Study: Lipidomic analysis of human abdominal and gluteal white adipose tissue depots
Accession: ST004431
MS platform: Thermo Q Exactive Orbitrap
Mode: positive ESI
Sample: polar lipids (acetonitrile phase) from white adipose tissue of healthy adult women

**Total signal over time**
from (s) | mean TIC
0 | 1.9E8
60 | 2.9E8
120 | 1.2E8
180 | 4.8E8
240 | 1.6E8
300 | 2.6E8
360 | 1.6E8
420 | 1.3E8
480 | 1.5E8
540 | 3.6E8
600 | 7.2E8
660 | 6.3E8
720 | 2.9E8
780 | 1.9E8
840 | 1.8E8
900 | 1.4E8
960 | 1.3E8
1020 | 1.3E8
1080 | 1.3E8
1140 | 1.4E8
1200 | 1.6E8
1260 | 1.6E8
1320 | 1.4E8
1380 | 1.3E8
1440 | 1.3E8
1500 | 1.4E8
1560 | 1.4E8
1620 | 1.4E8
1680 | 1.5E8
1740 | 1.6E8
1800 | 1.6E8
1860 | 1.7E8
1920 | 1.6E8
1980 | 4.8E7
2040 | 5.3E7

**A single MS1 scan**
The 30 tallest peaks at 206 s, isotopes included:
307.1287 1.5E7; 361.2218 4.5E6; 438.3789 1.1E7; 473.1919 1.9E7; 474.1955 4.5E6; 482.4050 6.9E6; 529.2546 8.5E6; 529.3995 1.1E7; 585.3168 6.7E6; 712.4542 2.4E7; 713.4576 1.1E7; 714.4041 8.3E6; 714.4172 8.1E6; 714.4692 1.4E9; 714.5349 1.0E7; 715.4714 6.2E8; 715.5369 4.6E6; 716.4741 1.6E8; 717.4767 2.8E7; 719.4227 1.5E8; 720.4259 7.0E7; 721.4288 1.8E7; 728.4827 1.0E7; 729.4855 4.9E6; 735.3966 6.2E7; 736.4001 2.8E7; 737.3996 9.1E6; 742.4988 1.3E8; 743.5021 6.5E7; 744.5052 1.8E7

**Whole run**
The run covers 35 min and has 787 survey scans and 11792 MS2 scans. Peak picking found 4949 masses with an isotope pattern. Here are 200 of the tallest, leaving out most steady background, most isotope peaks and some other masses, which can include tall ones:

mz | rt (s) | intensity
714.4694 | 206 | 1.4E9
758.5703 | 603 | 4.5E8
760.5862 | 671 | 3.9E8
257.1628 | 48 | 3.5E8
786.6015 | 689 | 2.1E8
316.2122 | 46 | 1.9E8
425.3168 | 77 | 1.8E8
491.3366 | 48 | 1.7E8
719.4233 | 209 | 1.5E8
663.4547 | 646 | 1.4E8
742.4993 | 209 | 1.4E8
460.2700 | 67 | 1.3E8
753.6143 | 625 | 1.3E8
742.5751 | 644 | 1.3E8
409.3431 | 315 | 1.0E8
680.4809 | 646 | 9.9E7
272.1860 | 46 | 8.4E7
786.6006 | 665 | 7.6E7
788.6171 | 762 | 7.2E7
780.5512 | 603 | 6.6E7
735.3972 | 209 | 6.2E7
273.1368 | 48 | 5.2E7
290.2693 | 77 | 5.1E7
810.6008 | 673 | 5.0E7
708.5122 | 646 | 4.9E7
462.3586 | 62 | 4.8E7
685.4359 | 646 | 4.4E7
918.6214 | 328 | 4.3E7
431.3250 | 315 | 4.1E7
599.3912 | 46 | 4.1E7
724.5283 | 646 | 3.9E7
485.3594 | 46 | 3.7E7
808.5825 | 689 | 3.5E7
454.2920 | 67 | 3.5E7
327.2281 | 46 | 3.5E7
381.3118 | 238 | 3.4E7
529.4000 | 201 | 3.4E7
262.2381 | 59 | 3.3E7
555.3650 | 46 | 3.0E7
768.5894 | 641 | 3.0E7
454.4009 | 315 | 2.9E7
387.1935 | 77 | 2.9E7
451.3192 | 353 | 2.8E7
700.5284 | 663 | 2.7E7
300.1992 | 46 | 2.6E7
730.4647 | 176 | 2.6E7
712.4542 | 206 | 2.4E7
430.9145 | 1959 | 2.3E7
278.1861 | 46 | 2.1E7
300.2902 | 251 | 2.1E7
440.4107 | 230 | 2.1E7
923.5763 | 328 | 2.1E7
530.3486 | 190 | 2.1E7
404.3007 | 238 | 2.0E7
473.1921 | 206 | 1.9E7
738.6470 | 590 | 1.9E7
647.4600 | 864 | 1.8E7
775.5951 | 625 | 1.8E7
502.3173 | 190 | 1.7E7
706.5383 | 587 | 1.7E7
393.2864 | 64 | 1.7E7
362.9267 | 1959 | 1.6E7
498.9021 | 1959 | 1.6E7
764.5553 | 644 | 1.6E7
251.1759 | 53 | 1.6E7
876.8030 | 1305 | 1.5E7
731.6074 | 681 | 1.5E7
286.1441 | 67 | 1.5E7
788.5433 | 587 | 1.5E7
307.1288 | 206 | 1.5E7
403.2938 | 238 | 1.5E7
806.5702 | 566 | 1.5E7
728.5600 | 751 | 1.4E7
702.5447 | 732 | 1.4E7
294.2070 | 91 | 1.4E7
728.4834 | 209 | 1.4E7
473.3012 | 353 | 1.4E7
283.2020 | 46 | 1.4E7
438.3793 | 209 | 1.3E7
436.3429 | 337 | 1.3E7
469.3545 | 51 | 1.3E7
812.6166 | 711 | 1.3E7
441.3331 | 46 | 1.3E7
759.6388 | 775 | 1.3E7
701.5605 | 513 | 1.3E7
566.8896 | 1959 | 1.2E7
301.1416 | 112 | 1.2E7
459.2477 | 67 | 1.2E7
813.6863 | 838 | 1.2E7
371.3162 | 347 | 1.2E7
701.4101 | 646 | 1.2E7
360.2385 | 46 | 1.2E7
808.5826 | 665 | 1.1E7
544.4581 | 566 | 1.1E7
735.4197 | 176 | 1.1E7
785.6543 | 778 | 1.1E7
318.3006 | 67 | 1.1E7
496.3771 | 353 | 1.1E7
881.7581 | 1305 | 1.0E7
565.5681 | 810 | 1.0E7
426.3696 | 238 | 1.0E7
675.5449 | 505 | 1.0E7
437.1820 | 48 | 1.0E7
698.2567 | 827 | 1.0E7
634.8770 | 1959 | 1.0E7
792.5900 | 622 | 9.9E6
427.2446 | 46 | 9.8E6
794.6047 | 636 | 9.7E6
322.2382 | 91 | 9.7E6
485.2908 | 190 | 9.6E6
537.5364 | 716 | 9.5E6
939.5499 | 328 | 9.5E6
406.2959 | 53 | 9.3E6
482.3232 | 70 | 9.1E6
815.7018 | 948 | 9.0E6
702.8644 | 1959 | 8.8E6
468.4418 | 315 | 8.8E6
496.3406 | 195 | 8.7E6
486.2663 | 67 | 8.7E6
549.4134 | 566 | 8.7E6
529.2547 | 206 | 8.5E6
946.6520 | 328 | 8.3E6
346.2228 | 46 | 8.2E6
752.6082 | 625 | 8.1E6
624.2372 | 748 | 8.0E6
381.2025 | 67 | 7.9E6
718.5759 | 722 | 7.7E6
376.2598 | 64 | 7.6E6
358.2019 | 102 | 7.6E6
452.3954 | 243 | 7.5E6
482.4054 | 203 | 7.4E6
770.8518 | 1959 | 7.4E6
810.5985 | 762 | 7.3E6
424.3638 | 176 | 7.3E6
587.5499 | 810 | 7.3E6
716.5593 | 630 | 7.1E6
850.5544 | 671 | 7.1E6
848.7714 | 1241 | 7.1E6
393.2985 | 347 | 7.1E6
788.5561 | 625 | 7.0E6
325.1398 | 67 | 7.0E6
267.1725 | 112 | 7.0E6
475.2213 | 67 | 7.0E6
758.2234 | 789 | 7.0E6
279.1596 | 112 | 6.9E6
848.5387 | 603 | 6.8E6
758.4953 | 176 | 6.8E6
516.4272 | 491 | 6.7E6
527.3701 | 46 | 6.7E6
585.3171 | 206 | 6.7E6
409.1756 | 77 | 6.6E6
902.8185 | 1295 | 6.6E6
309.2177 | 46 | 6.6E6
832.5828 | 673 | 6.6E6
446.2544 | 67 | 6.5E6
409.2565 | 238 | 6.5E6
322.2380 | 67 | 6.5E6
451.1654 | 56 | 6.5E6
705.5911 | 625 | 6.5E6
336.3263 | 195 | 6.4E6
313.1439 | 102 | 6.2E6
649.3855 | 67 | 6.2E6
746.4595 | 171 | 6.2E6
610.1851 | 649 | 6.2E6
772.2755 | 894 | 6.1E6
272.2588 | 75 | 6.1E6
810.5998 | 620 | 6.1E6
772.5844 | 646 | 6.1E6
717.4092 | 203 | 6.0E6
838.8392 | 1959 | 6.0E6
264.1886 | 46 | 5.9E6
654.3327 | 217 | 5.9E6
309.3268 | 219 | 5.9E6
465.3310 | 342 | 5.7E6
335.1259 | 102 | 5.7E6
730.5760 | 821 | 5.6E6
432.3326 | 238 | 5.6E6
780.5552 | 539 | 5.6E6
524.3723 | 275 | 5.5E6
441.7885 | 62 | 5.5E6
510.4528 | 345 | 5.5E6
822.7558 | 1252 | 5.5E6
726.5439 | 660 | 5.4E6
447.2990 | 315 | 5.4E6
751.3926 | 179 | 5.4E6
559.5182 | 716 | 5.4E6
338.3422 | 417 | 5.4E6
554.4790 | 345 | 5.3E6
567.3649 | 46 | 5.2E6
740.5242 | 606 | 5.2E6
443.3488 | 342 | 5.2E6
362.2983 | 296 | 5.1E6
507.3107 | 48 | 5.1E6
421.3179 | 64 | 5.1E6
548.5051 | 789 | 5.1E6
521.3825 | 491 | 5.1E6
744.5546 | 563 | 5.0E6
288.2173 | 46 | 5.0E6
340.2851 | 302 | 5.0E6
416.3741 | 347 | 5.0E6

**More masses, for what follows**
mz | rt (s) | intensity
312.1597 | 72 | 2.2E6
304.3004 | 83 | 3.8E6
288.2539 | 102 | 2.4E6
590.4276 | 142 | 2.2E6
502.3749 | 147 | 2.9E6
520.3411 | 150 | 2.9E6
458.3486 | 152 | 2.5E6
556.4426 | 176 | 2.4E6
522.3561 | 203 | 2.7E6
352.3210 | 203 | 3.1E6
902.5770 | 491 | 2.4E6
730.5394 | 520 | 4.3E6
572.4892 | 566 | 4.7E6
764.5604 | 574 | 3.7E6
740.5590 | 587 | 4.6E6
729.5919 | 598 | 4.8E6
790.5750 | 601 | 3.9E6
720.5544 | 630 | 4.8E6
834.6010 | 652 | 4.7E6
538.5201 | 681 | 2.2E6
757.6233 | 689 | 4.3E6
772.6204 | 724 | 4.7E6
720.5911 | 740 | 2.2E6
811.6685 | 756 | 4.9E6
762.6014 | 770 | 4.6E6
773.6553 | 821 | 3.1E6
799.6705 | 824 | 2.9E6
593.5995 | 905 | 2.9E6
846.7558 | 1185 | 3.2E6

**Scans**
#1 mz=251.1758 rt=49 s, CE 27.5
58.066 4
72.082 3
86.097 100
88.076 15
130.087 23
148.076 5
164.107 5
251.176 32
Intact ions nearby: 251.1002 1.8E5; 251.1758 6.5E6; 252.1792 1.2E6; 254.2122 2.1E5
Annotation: Level 2: Lidocaine-N-Oxide | C14H22N2O2 | [M+H]+ | CC[N+]([O-])(CC)CC(=O)Nc1c(C)cccc1C.
Assigned peaks: m/z 58.066 C3H8N+ loss of C11H15NO2 | m/z 72.082 C4H10N+ loss of C10H13NO2 | m/z 86.097 C5H12N+ loss of C9H11NO2 | m/z 88.076 C4H10NO+ loss of C10H13NO | m/z 130.087 C6H12NO2+ loss of C8H11N | m/z 148.076 C9H10NO+ loss of C5H13NO | m/z 164.107 C10H14NO+ loss of C4H9NO | m/z 251.176 C14H23N2O2+ precursor

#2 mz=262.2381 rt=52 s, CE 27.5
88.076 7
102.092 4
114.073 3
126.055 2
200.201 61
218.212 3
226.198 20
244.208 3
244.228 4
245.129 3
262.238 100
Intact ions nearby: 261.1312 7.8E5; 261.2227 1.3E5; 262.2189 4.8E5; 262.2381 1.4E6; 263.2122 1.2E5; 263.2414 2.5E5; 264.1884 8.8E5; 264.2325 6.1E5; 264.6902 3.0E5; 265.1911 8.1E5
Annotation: [M+H]+ of C14H31NO3; best candidate, uncertain: 2-[2-(2-hydroxyethoxy)ethyl-octylamino]ethanol, CCCCCCCCN(CCO)CCOCCO. (p = 0.67). Likely class: Organonitrogen compounds.
Structure candidates for C14H31NO3 [M+H]+, most likely first: 2-[2-(2-hydroxyethoxy)ethyl-octylamino]ethanol, CCCCCCCCN(CCO)CCOCCO 0.67 | not listed 0.33
Assigned peaks: m/z 88.076 C4H10NO+ loss of C10H22O2 | m/z 102.092 C5H12NO+ loss of C9H20O2 | m/z 200.201 C12H26NO+ loss of C2H6O2 | m/z 218.212 C12H28NO2+ loss of C2H4O | m/z 244.228 C14H30NO2+ loss of H2O | m/z 262.238 C14H32NO3+ precursor

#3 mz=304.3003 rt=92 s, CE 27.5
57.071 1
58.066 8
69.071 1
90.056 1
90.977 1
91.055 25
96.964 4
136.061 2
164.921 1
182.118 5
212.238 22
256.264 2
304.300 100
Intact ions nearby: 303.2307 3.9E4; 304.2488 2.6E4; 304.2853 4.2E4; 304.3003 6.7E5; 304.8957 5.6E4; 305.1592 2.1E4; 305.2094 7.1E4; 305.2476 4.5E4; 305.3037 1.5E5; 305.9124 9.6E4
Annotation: [M]+ of C21H38N: Benzododecinium, CCCCCCCCCCCC[N+](C)(C)Cc1ccccc1, or an isomer much like it. (p = 0.97). Likely class: Benzene and substituted derivatives.
Assigned peaks: m/z 58.066 C3H8N+ | m/z 91.055 C7H7+ | m/z 212.238 C14H30N+ loss of C7H8 | m/z 304.300 C21H38N+ precursor

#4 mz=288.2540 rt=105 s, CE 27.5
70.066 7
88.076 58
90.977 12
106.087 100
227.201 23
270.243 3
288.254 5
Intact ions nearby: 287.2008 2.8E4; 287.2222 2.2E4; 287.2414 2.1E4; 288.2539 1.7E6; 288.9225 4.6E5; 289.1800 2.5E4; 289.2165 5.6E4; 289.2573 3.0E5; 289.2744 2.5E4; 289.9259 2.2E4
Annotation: Putatively Lauryl diethanolamide (C16H33NO3, [M+H]+): CCCCCCCCCCCC(=O)N(CCO)CCO Branching and double-bond position are not determined by this spectrum.
Assigned peaks: m/z 70.066 C4H8N+ | m/z 88.076 C4H10NO+ | m/z 106.087 C4H12NO2+ loss of C12H22O | m/z 227.201 C14H27O2+ loss of C2H7NO | m/z 270.243 C16H32NO2+ loss of H2O | m/z 288.254 C16H34NO3+ precursor

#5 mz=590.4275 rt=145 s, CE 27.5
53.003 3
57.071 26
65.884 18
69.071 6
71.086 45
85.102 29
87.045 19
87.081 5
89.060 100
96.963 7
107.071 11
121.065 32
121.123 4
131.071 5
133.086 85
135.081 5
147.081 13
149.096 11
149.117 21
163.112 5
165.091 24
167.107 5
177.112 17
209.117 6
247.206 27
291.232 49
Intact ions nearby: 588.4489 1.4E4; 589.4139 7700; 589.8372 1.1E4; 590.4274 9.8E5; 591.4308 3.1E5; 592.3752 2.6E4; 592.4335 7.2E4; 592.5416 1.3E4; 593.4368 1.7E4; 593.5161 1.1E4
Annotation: Tentatively CCCCCCCCCc1ccc(OCCOCCOCCOCCOCCOCCOCCOCCO)cc1 or a related isomer (C31H56O9, [M+NH4]+). (p = 0.53).
Structure candidates for C31H56O9 [M+NH4]+, most likely first: CCCCCCCCCc1ccc(OCCOCCOCCOCCOCCOCCOCCOCCO)cc1 0.42 | CCCCCCC(C)(C)c1ccc(OCCOCCOCCOCCOCCOCCOCCOCCO)cc1 0.07 | CCC(C)CCC(CC)c1ccc(OCCOCCOCCOCCOCCOCCOCCOCCO)cc1 0.03 | not listed 0.48
Assigned peaks: m/z 57.071 C4H9+ | m/z 69.071 C5H9+ | m/z 71.086 C5H11+ | m/z 85.102 C6H13+ | m/z 87.045 C4H7O2+ | m/z 87.081 C5H11O+ | m/z 107.071 C4H11O3+ | m/z 121.065 C8H9O+ | m/z 131.071 C6H11O3+ | m/z 135.081 C9H11O+ | m/z 147.081 C10H11O+ | m/z 149.096 C10H13O+ | m/z 149.117 C7H17O3+ | m/z 163.112 C11H15O+ | m/z 165.091 C10H13O2+ | m/z 167.107 C10H15O2+ | m/z 209.117 C12H17O3+ | m/z 247.206 C17H27O+ | m/z 291.232 C19H31O2+

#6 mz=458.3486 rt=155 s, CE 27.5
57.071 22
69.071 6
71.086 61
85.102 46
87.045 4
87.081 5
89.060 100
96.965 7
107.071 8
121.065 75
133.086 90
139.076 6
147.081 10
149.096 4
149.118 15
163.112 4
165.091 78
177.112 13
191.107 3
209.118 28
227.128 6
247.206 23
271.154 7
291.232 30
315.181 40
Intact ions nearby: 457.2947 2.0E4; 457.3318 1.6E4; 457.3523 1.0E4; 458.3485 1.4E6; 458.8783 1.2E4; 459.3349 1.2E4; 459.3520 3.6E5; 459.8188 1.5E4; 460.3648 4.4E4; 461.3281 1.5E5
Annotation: Tentatively CCCCCCCCCc1ccc(OCCOCCOCCOCCOCCO)cc1 or a related isomer (C25H44O6, [M+NH4]+). (p = 0.51).
Structure candidates for C25H44O6 [M+NH4]+, most likely first: CCCCCCCCCc1ccc(OCCOCCOCCOCCOCCO)cc1 0.17 | CCCCCCC(C)(C)c1ccc(OCCOCCOCCOCCOCCO)cc1 0.13 | not listed 0.70
Assigned peaks: m/z 57.071 C4H9+ | m/z 69.071 C5H9+ | m/z 71.086 C5H11+ | m/z 85.102 C6H13+ | m/z 87.045 C4H7O2+ | m/z 87.081 C5H11O+ | m/z 107.071 C4H11O3+ | m/z 121.065 C8H9O+ | m/z 139.076 C8H11O2+ | m/z 147.081 C10H11O+ | m/z 149.118 C7H17O3+ | m/z 165.091 C10H13O2+ | m/z 209.118 C12H17O3+ | m/z 227.128 C12H19O4+ | m/z 247.206 C17H27O+ | m/z 271.154 C14H23O5+ loss of C11H25NO | m/z 315.181 C16H27O6+ loss of C9H21N

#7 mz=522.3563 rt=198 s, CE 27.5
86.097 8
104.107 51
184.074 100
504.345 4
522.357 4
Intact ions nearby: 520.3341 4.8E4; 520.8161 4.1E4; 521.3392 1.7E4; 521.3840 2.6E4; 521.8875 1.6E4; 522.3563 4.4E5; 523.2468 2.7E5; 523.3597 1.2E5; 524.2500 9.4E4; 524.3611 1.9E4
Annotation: Level 3: LPC 18:1 | C26H52NO7P | [M+H]+.
Assigned peaks: m/z 86.097 C5H12N+ | m/z 104.107 C5H14NO+ | m/z 184.074 C5H15NO4P+ | m/z 522.357 C26H53NO7P+ precursor

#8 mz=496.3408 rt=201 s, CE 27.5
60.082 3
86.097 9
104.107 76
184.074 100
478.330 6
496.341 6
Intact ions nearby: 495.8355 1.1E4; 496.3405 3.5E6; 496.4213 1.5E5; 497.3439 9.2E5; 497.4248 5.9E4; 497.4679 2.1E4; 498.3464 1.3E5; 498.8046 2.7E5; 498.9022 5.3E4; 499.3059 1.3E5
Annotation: Fragments are those of a lysophosphatidylcholine. Mass fits LPC 16:0, C24H50NO7P, as [M+H]+.
Assigned peaks: m/z 86.097 C5H12N+ | m/z 104.107 C5H14NO+ | m/z 184.074 C5H15NO4P+ | m/z 478.330 C24H49NO6P+ loss of H2O | m/z 496.341 C24H51NO7P+ precursor

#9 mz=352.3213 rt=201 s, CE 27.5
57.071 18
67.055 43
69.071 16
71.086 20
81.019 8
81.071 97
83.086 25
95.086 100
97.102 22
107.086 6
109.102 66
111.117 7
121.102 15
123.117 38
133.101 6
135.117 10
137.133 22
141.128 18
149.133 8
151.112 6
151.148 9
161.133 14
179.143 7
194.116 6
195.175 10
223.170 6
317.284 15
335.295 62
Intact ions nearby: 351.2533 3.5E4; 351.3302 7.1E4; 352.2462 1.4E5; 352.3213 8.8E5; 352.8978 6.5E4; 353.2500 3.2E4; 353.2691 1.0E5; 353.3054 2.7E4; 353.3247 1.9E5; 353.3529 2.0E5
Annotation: Tentatively the lipid FA 22:3 (C22H38O2, [M+NH4]+). (p = 0.54).
Assigned peaks: m/z 57.071 C4H9+ | m/z 67.055 C5H7+ | m/z 69.071 C5H9+ | m/z 71.086 C5H11+ | m/z 81.071 C6H9+ | m/z 83.086 C6H11+ | m/z 95.086 C7H11+ | m/z 97.102 C7H13+ | m/z 107.086 C8H11+ | m/z 109.102 C8H13+ | m/z 111.117 C8H15+ | m/z 121.102 C9H13+ | m/z 123.117 C9H15+ | m/z 133.101 C10H13+ | m/z 135.117 C10H15+ | m/z 137.133 C10H17+ | m/z 141.128 C9H17O+ | m/z 149.133 C11H17+ | m/z 151.112 C10H15O+ | m/z 151.148 C11H19+ | m/z 161.133 C12H17+ | m/z 179.143 C12H19O+ loss of C10H23NO | m/z 195.175 C13H23O+ loss of C9H19NO | m/z 223.170 C14H23O2+ loss of C8H19N | m/z 335.295 C22H39O2+ loss of NH3

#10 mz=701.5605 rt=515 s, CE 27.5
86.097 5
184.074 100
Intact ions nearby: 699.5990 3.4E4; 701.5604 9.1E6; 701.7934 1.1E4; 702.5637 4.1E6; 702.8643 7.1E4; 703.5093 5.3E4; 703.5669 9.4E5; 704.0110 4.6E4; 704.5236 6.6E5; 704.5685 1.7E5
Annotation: SM 34:2;O2, C39H77N2O6P, [M+H]+; sphingomyelin by its class-specific fragments.
Assigned peaks: m/z 86.097 C5H12N+ | m/z 184.074 C5H15NO4P+

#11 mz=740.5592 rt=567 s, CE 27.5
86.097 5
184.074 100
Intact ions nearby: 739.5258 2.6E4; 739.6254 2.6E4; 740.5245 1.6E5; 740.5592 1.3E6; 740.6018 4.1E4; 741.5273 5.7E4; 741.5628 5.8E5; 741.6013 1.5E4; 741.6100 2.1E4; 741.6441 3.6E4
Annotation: ether phosphatidylcholine; PC O-34:4; C42H78NO7P; [M+H]+. Sum composition; the individual chains are not resolved.
Assigned peaks: m/z 86.097 C5H12N+ | m/z 184.074 C5H15NO4P+

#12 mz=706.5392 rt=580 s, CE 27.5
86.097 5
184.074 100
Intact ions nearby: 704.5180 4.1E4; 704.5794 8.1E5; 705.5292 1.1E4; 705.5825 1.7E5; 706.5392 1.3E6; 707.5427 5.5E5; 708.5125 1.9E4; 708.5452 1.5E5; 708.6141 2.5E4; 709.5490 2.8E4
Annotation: [M+H]+ of PC 30:0, C38H76NO8P. (p = 0.93).
Assigned peaks: m/z 86.097 C5H12N+ | m/z 184.074 C5H15NO4P+

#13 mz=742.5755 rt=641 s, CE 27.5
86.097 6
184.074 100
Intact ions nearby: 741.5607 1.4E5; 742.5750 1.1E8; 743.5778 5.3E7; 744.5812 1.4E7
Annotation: Likely the lipid PC O-34:3 (C42H80NO7P, [M+H]+). (p = 0.86).
Assigned peaks: m/z 86.097 C5H12N+ | m/z 184.074 C5H15NO4P+

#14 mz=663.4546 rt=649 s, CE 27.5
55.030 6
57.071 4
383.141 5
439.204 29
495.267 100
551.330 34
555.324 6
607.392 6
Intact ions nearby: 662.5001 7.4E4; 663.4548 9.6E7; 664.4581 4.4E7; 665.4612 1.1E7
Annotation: [M+H]+ of Tris(2,4-di-tert-butylphenyl)phosphate (C42H63O4P); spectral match. C(C)(C)(C)c1cc(C(C)(C)C)ccc1OP(=O)(Oc1ccc(C(C)(C)C)cc1C(C)(C)C)Oc1ccc(C(C)(C)C)cc1C(C)(C)C.
Assigned peaks: m/z 383.141 C22H24O4P+ | m/z 439.204 C26H32O4P+ | m/z 495.267 C30H40O4P+ loss of C12H24 | m/z 551.330 C34H48O4P+ loss of C8H16 | m/z 607.392 C38H56O4P+ loss of C4H8

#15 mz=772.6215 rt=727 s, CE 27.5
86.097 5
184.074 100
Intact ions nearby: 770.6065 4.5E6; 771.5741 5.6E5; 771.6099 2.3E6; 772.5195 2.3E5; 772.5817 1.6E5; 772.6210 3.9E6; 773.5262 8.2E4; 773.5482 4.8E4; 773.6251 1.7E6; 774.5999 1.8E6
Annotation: Lipid: PC O-36:2 (C44H86NO7P, [M+H]+).
Assigned peaks: m/z 86.097 C5H12N+ | m/z 184.074 C5H15NO4P+

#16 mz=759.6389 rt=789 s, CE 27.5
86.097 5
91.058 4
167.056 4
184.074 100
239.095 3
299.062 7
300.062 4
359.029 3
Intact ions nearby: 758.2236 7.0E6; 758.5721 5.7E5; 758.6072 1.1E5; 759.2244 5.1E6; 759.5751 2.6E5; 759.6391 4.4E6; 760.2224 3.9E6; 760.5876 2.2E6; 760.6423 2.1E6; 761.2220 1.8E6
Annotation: [M+H]+ of SM 38:1;O2, C43H87N2O6P. (p = 0.98).
Assigned peaks: m/z 86.097 C5H12N+ | m/z 184.074 C5H15NO4P+

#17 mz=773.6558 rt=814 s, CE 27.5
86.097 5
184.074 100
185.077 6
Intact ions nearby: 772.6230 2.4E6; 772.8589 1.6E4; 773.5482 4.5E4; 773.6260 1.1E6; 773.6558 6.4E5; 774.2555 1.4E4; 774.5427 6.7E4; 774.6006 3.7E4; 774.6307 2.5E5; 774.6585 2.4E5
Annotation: [M+H]+ of SM 39:1;O2, C44H89N2O6P. (p = 0.97).
Assigned peaks: m/z 86.097 C5H12N+ | m/z 184.074 C5H15NO4P+

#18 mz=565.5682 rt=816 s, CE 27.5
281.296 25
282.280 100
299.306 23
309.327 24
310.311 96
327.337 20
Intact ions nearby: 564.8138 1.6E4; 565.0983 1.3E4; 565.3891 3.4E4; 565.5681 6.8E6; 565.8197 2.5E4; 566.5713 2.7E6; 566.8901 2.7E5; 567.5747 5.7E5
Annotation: [M+H]+ of C36H72N2O2; probably N-[2-(hexadecanoylamino)ethyl]octadecanamide, CCCCCCCCCCCCCCCCCC(=O)NCCNC(=O)CCCCCCCCCCCCCCC or a near isomer. (p = 0.73).
Assigned peaks: m/z 281.296 C18H37N2+ | m/z 282.280 C18H36NO+ | m/z 299.306 C18H39N2O+ | m/z 309.327 C20H41N2+ | m/z 310.311 C20H40NO+

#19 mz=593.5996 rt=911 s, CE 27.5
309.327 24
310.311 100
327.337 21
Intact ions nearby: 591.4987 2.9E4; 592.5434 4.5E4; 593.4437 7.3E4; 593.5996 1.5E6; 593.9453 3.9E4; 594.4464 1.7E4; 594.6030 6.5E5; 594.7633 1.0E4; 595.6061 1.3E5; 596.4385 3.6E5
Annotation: [M+H]+ of C38H76N2O2; probably CCCCCCCCCCCCCCCCCC(=O)NCCNC(=O)CCCCCCCCCCCCCCCCC or a near isomer. (p = 0.75).
Assigned peaks: m/z 309.327 C20H41N2+ | m/z 310.311 C20H40NO+ | m/z 327.337 C20H43N2O+

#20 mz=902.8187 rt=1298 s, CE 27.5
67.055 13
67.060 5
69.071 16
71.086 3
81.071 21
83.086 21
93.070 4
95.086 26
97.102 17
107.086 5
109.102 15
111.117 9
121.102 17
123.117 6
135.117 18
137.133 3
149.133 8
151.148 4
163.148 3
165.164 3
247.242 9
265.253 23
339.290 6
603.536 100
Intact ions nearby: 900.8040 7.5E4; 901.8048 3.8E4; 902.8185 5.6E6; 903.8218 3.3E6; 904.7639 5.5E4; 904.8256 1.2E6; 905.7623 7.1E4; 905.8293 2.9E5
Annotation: triacylglycerol; TG 54:3; C57H104O6; [M+NH4]+.
Assigned peaks: m/z 67.055 C5H7+ | m/z 69.071 C5H9+ | m/z 81.071 C6H9+ | m/z 83.086 C6H11+ | m/z 93.070 C7H9+ | m/z 95.086 C7H11+ | m/z 97.102 C7H13+ | m/z 107.086 C8H11+ | m/z 109.102 C8H13+ | m/z 111.117 C8H15+ | m/z 121.102 C9H13+ | m/z 123.117 C9H15+ | m/z 135.117 C10H15+ | m/z 149.133 C11H17+ | m/z 247.242 C18H31+ | m/z 265.253 C18H33O+ | m/z 603.536 C39H71O4+

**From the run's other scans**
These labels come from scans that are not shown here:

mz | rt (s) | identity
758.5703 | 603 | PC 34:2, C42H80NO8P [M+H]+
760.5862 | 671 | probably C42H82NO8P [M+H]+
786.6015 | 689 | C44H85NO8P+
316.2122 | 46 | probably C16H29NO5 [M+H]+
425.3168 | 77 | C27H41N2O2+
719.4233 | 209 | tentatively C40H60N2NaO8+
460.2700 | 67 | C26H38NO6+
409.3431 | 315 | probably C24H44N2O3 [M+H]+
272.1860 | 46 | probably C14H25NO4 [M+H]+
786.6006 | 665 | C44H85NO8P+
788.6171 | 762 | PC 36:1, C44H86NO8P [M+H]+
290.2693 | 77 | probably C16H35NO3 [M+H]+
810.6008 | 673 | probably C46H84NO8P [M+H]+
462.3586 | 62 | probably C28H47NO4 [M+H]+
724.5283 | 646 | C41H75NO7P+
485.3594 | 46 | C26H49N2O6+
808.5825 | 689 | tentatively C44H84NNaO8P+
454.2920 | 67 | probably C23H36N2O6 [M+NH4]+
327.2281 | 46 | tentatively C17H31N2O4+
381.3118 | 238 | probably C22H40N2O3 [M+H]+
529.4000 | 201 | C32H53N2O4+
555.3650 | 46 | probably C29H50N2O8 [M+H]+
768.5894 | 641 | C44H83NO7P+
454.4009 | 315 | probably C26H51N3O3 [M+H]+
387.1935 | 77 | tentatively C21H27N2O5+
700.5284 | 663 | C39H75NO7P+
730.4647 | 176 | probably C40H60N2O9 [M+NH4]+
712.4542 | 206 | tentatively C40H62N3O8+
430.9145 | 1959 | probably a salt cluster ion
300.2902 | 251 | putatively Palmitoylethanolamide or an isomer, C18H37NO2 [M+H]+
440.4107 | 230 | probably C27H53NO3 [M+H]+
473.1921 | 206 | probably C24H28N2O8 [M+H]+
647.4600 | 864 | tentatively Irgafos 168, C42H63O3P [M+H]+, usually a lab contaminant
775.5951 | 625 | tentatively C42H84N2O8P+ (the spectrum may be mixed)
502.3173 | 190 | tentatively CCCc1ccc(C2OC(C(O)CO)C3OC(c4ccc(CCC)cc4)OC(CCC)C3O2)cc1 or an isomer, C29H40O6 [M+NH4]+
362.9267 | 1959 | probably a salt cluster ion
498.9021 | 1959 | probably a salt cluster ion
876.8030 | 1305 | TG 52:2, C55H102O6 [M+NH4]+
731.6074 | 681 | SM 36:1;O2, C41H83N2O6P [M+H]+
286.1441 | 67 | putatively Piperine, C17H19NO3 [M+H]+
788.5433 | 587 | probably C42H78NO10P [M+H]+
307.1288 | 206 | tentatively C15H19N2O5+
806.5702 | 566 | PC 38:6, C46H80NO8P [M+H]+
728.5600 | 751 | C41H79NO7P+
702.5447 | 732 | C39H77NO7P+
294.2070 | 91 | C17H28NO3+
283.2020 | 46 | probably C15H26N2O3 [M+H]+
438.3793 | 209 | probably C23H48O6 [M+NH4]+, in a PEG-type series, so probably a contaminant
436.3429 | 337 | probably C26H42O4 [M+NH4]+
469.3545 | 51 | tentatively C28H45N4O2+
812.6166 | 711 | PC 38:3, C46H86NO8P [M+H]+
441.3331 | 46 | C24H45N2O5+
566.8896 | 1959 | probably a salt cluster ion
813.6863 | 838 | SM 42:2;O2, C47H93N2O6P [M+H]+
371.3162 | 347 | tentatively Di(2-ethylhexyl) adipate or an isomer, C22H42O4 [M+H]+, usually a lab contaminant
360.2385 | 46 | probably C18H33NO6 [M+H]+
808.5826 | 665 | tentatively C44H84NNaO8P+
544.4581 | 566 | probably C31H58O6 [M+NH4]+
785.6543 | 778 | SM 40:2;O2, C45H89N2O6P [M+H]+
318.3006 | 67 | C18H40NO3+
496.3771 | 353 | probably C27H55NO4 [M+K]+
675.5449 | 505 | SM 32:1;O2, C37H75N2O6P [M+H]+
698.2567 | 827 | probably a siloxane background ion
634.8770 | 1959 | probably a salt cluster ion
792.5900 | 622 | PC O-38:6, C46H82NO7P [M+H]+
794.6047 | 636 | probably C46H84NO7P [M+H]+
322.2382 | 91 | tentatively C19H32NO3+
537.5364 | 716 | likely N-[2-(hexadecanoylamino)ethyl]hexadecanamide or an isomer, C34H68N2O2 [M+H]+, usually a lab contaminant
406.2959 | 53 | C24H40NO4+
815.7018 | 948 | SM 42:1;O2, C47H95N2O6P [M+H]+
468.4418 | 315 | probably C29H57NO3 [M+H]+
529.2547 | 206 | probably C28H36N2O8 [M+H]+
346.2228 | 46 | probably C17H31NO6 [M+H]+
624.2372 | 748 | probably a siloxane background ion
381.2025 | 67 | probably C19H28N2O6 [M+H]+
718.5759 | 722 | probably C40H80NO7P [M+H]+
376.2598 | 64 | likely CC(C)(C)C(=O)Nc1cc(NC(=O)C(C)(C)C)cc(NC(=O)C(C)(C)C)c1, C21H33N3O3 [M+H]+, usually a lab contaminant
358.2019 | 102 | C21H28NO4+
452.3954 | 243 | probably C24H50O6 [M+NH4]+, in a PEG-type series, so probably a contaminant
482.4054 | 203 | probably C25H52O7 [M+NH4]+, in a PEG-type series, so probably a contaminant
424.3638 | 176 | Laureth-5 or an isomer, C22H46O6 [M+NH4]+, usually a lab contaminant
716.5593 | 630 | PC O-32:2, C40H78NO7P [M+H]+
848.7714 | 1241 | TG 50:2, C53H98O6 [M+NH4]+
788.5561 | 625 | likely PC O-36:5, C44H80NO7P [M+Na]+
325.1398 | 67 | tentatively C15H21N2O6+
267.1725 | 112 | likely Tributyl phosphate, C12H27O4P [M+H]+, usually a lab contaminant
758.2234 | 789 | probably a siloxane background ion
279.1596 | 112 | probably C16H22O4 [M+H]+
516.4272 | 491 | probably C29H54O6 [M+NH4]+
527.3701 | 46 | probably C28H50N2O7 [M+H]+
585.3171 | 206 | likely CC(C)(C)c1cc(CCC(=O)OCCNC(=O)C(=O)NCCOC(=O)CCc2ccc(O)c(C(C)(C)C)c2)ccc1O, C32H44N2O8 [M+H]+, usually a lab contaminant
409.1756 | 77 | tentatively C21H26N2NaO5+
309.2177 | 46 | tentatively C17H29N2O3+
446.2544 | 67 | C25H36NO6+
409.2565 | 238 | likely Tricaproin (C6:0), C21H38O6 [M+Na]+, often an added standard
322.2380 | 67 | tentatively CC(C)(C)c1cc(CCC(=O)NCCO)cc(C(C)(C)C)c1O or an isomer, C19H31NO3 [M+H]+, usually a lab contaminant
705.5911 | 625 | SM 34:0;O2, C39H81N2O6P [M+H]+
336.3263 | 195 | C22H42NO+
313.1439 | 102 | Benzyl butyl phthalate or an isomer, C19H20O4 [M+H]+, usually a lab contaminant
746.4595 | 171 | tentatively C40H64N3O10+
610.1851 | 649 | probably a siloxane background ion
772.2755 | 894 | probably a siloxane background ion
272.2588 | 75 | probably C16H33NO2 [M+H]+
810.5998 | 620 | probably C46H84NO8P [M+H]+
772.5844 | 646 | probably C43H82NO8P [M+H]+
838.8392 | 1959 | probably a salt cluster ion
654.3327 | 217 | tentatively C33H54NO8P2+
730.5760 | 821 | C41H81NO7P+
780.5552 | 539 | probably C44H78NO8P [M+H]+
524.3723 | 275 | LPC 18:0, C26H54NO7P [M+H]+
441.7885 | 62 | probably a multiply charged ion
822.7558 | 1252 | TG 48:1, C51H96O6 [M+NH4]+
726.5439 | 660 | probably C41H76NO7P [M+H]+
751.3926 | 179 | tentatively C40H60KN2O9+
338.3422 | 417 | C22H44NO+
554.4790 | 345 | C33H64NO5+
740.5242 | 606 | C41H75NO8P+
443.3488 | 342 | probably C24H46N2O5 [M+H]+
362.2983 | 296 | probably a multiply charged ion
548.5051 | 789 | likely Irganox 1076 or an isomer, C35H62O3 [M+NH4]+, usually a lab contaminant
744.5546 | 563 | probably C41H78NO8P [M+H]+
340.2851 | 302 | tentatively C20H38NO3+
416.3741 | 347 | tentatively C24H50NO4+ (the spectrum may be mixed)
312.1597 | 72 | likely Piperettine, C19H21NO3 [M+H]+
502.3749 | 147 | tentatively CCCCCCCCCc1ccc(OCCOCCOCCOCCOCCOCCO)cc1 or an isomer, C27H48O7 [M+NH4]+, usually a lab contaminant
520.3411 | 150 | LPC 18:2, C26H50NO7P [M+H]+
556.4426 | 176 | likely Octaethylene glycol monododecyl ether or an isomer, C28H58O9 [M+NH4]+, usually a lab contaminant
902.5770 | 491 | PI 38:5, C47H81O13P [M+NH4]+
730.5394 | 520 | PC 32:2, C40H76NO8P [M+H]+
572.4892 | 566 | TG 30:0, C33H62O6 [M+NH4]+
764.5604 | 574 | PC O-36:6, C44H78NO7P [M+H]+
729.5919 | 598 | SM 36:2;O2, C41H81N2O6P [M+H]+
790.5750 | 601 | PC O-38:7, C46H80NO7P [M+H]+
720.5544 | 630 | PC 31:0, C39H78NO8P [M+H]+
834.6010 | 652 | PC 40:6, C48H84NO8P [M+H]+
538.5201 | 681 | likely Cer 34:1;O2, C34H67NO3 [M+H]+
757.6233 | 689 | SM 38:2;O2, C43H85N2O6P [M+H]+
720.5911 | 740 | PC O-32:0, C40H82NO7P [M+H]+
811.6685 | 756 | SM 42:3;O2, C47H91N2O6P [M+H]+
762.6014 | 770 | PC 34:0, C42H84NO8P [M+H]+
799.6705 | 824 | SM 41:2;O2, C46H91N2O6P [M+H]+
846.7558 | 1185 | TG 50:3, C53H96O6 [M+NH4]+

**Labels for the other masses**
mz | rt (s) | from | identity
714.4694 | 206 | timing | probably [M+NH4]+ of the molecule that gives 719.4233 (tentatively C40H60N2O8)
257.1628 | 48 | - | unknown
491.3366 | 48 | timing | probably [M+Na]+ of the molecule that gives 469.3545 (tentatively C28H44N4O2)
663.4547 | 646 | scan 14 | putatively Tris(2,4-di-tert-butylphenyl)phosphate, C42H63O4P [M+H]+, usually a lab contaminant
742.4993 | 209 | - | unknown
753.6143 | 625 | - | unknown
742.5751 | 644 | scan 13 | likely PC O-34:3, C42H80NO7P [M+H]+
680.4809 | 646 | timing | probably [M+NH4]+ of the molecule that gives 663.4547 (putatively Tris(2,4-di-tert-butylphenyl)phosphate), usually a lab contaminant
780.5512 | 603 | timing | probably [M+Na]+ of the molecule that gives 758.5703 (PC 34:2)
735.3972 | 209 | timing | probably [M+K]+ of the molecule that gives 719.4233 (tentatively C40H60N2O8)
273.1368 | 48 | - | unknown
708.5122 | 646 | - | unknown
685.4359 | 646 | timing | probably [M+Na]+ of the molecule that gives 663.4547 (putatively Tris(2,4-di-tert-butylphenyl)phosphate), usually a lab contaminant
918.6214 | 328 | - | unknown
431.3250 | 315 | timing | probably [M+Na]+ of the molecule that gives 409.3431 (C24H44N2O3)
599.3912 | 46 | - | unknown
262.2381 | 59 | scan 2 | tentatively 2-[2-(2-hydroxyethoxy)ethyl-octylamino]ethanol, C14H31NO3 [M+H]+, usually a lab contaminant
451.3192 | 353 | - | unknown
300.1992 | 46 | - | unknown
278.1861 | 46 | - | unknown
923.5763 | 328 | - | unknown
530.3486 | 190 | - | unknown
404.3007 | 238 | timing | probably [M+NH4]+ of the molecule that gives 409.2565 (likely Tricaproin (C6:0)), often an added standard
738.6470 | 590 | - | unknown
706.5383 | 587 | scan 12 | PC 30:0, C38H76NO8P [M+H]+
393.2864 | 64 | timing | probably [M+NH4]+ of the molecule that gives 376.2598 (C21H33N3O3), usually a lab contaminant
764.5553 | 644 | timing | probably [M+Na]+ of the molecule that gives 742.5751 (likely PC O-34:3)
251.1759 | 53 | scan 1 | putatively Lidocaine-N-Oxide, C14H22N2O2 [M+H]+
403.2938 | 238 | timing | probably [M+Na]+ of the molecule that gives 381.3118 (C22H40N2O3)
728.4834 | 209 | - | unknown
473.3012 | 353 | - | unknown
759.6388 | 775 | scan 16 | SM 38:1;O2, C43H87N2O6P [M+H]+
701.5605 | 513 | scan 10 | SM 34:2;O2, C39H77N2O6P [M+H]+
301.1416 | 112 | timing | probably [M+Na]+ of the molecule that gives 279.1596 (C16H22O4)
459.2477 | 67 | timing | probably [M+Na]+ of the molecule that gives 454.2920 (C23H36N2O6)
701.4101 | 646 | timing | probably [M+K]+ of the molecule that gives 663.4547 (putatively Tris(2,4-di-tert-butylphenyl)phosphate), usually a lab contaminant
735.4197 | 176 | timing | probably [M+Na]+ of the molecule that gives 730.4647 (C40H60N2O9)
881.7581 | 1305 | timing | probably [M+Na]+ of the molecule that gives 876.8030 (TG 52:2)
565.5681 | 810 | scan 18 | likely N-[2-(hexadecanoylamino)ethyl]octadecanamide or an isomer, C36H72N2O2 [M+H]+, usually a lab contaminant
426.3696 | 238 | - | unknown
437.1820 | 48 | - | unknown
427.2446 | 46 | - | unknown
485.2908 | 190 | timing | probably [M+H]+ of the molecule that gives 502.3173 (C29H40O6)
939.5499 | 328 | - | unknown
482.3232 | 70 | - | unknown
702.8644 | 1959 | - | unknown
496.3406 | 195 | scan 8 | LPC 16:0, C24H50NO7P [M+H]+
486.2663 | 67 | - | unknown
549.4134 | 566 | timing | probably [M+Na]+ of the molecule that gives 544.4581 (C31H58O6)
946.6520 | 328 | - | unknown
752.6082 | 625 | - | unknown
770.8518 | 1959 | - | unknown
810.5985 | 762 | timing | probably [M+Na]+ of the molecule that gives 788.6171 (PC 36:1)
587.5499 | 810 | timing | probably [M+Na]+ of the molecule that gives 565.5681 (likely N-[2-(hexadecanoylamino)ethyl]octadecanamide or an isomer), usually a lab contaminant
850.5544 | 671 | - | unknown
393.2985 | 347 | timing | probably [M+Na]+ of the molecule that gives 371.3162 (tentatively Di(2-ethylhexyl) adipate or an isomer), usually a lab contaminant
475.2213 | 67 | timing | probably [M+K]+ of the molecule that gives 454.2920 (C23H36N2O6)
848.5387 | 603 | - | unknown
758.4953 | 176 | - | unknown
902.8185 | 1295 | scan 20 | TG 54:3, C57H104O6 [M+NH4]+
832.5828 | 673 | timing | probably [M+Na]+ of the molecule that gives 810.6008 (C46H84NO8P)
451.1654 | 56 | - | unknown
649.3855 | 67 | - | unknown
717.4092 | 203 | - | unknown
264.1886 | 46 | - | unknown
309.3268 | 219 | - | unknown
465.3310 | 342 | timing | probably [M+Na]+ of the molecule that gives 443.3488 (C24H46N2O5)
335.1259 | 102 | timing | probably [M+Na]+ of the molecule that gives 313.1439 (Benzyl butyl phthalate or an isomer), usually a lab contaminant
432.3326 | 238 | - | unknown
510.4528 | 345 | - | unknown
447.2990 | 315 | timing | probably [M+K]+ of the molecule that gives 409.3431 (C24H44N2O3)
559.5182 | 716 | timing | probably [M+Na]+ of the molecule that gives 537.5364 (likely N-[2-(hexadecanoylamino)ethyl]hexadecanamide or an isomer), usually a lab contaminant
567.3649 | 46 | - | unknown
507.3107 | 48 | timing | probably [M+K]+ of the molecule that gives 469.3545 (tentatively C28H44N4O2)
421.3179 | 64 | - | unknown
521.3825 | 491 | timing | probably [M+Na]+ of the molecule that gives 516.4272 (C29H54O6)
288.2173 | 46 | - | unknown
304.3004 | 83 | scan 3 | Benzododecinium or an isomer, C21H38N [M]+, usually a lab contaminant
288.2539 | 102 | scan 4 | putatively Lauryl diethanolamide or an isomer, C16H33NO3 [M+H]+, usually a lab contaminant
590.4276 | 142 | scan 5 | tentatively CCCCCCCCCc1ccc(OCCOCCOCCOCCOCCOCCOCCOCCO)cc1 or an isomer, C31H56O9 [M+NH4]+, usually a lab contaminant
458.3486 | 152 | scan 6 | tentatively CCCCCCCCCc1ccc(OCCOCCOCCOCCOCCO)cc1 or an isomer, C25H44O6 [M+NH4]+, usually a lab contaminant
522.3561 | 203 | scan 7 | LPC 18:1, C26H52NO7P [M+H]+
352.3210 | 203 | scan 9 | tentatively FA 22:3, C22H38O2 [M+NH4]+
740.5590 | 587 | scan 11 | PC O-34:4, C42H78NO7P [M+H]+
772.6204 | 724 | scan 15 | PC O-36:2, C44H86NO7P [M+H]+
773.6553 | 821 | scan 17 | SM 39:1;O2, C44H89N2O6P [M+H]+
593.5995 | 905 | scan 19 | likely CCCCCCCCCCCCCCCCCC(=O)NCCNC(=O)CCCCCCCCCCCCCCCCC or an isomer, C38H76N2O2 [M+H]+, usually a lab contaminant

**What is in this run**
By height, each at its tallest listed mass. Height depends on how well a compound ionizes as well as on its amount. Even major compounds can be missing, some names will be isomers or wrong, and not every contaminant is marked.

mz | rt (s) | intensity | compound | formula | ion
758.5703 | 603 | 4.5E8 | PC 34:2 | C42H80NO8P | [M+H]+
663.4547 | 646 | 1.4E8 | putatively Tris(2,4-di-tert-butylphenyl)phosphate, usually a lab contaminant | C42H63O4P | [M+H]+
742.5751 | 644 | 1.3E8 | likely PC O-34:3 | C42H80NO7P | [M+H]+
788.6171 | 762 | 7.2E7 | PC 36:1 | C44H86NO8P | [M+H]+
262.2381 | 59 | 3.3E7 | tentatively 2-[2-(2-hydroxyethoxy)ethyl-octylamino]ethanol, usually a lab contaminant | C14H31NO3 | [M+H]+
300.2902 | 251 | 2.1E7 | putatively Palmitoylethanolamide or an isomer | C18H37NO2 | [M+H]+
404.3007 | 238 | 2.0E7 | likely Tricaproin (C6:0), often an added standard | C21H38O6 | probably [M+NH4]+
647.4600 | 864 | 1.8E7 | tentatively Irgafos 168, usually a lab contaminant | C42H63O3P | [M+H]+
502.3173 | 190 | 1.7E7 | tentatively CCCc1ccc(C2OC(C(O)CO)C3OC(c4ccc(CCC)cc4)OC(CCC)C3O2)cc1 or an isomer | C29H40O6 | [M+NH4]+
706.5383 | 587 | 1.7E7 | PC 30:0 | C38H76NO8P | [M+H]+
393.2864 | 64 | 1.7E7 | likely CC(C)(C)C(=O)Nc1cc(NC(=O)C(C)(C)C)cc(NC(=O)C(C)(C)C)c1, usually a lab contaminant | C21H33N3O3 | probably [M+NH4]+
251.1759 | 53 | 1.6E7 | putatively Lidocaine-N-Oxide | C14H22N2O2 | [M+H]+
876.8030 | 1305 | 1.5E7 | TG 52:2 | C55H102O6 | [M+NH4]+
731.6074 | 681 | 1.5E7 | SM 36:1;O2 | C41H83N2O6P | [M+H]+
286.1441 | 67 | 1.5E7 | putatively Piperine | C17H19NO3 | [M+H]+
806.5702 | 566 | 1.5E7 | PC 38:6 | C46H80NO8P | [M+H]+
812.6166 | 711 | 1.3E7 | PC 38:3 | C46H86NO8P | [M+H]+
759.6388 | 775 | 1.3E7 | SM 38:1;O2 | C43H87N2O6P | [M+H]+
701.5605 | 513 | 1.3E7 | SM 34:2;O2 | C39H77N2O6P | [M+H]+
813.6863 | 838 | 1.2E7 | SM 42:2;O2 | C47H93N2O6P | [M+H]+
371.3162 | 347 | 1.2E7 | tentatively Di(2-ethylhexyl) adipate or an isomer, usually a lab contaminant | C22H42O4 | [M+H]+
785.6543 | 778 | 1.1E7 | SM 40:2;O2 | C45H89N2O6P | [M+H]+
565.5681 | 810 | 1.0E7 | likely N-[2-(hexadecanoylamino)ethyl]octadecanamide or an isomer, usually a lab contaminant | C36H72N2O2 | [M+H]+
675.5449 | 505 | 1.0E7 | SM 32:1;O2 | C37H75N2O6P | [M+H]+
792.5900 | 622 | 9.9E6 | PC O-38:6 | C46H82NO7P | [M+H]+
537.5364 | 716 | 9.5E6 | likely N-[2-(hexadecanoylamino)ethyl]hexadecanamide or an isomer, usually a lab contaminant | C34H68N2O2 | [M+H]+
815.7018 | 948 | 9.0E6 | SM 42:1;O2 | C47H95N2O6P | [M+H]+
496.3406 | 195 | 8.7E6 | LPC 16:0 | C24H50NO7P | [M+H]+
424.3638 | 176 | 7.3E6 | Laureth-5 or an isomer, usually a lab contaminant | C22H46O6 | [M+NH4]+
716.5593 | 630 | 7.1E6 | PC O-32:2 | C40H78NO7P | [M+H]+
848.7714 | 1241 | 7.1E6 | TG 50:2 | C53H98O6 | [M+NH4]+
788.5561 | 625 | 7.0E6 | likely PC O-36:5 | C44H80NO7P | [M+Na]+
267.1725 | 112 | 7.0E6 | likely Tributyl phosphate, usually a lab contaminant | C12H27O4P | [M+H]+
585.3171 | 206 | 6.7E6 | likely CC(C)(C)c1cc(CCC(=O)OCCNC(=O)C(=O)NCCOC(=O)CCc2ccc(O)c(C(C)(C)C)c2)ccc1O, usually a lab contaminant | C32H44N2O8 | [M+H]+
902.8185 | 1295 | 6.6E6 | TG 54:3 | C57H104O6 | [M+NH4]+
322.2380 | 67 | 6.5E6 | tentatively CC(C)(C)c1cc(CCC(=O)NCCO)cc(C(C)(C)C)c1O or an isomer, usually a lab contaminant | C19H31NO3 | [M+H]+
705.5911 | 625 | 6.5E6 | SM 34:0;O2 | C39H81N2O6P | [M+H]+
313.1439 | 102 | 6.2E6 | Benzyl butyl phthalate or an isomer, usually a lab contaminant | C19H20O4 | [M+H]+
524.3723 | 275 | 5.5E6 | LPC 18:0 | C26H54NO7P | [M+H]+
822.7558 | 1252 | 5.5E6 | TG 48:1 | C51H96O6 | [M+NH4]+
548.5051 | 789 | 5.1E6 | likely Irganox 1076 or an isomer, usually a lab contaminant | C35H62O3 | [M+NH4]+
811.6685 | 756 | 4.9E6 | SM 42:3;O2 | C47H91N2O6P | [M+H]+
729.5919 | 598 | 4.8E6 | SM 36:2;O2 | C41H81N2O6P | [M+H]+
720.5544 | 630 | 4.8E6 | PC 31:0 | C39H78NO8P | [M+H]+
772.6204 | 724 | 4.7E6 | PC O-36:2 | C44H86NO7P | [M+H]+
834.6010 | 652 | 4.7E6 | PC 40:6 | C48H84NO8P | [M+H]+
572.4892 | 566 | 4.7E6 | TG 30:0 | C33H62O6 | [M+NH4]+
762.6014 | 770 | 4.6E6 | PC 34:0 | C42H84NO8P | [M+H]+
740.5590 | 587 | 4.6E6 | PC O-34:4 | C42H78NO7P | [M+H]+
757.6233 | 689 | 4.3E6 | SM 38:2;O2 | C43H85N2O6P | [M+H]+
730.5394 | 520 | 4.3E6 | PC 32:2 | C40H76NO8P | [M+H]+
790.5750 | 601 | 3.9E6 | PC O-38:7 | C46H80NO7P | [M+H]+
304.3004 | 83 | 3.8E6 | Benzododecinium or an isomer, usually a lab contaminant | C21H38N | [M]+
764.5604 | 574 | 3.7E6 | PC O-36:6 | C44H78NO7P | [M+H]+
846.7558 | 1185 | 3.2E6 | TG 50:3 | C53H96O6 | [M+NH4]+
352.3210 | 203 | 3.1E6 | tentatively FA 22:3 | C22H38O2 | [M+NH4]+
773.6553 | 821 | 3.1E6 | SM 39:1;O2 | C44H89N2O6P | [M+H]+
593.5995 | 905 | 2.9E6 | likely CCCCCCCCCCCCCCCCCC(=O)NCCNC(=O)CCCCCCCCCCCCCCCCC or an isomer, usually a lab contaminant | C38H76N2O2 | [M+H]+
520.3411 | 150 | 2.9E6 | LPC 18:2 | C26H50NO7P | [M+H]+
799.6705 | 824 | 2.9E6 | SM 41:2;O2 | C46H91N2O6P | [M+H]+
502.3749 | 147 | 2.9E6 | tentatively CCCCCCCCCc1ccc(OCCOCCOCCOCCOCCOCCO)cc1 or an isomer, usually a lab contaminant | C27H48O7 | [M+NH4]+
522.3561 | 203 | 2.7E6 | LPC 18:1 | C26H52NO7P | [M+H]+
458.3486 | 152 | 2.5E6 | tentatively CCCCCCCCCc1ccc(OCCOCCOCCOCCOCCO)cc1 or an isomer, usually a lab contaminant | C25H44O6 | [M+NH4]+
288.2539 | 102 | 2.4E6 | putatively Lauryl diethanolamide or an isomer, usually a lab contaminant | C16H33NO3 | [M+H]+
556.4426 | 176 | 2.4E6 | likely Octaethylene glycol monododecyl ether or an isomer, usually a lab contaminant | C28H58O9 | [M+NH4]+
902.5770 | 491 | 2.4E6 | PI 38:5 | C47H81O13P | [M+NH4]+
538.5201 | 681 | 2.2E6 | likely Cer 34:1;O2 | C34H67NO3 | [M+H]+
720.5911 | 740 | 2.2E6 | PC O-32:0 | C40H82NO7P | [M+H]+
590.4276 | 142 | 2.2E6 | tentatively CCCCCCCCCc1ccc(OCCOCCOCCOCCOCCOCCOCCOCCO)cc1 or an isomer, usually a lab contaminant | C31H56O9 | [M+NH4]+
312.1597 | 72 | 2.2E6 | likely Piperettine | C19H21NO3 | [M+H]+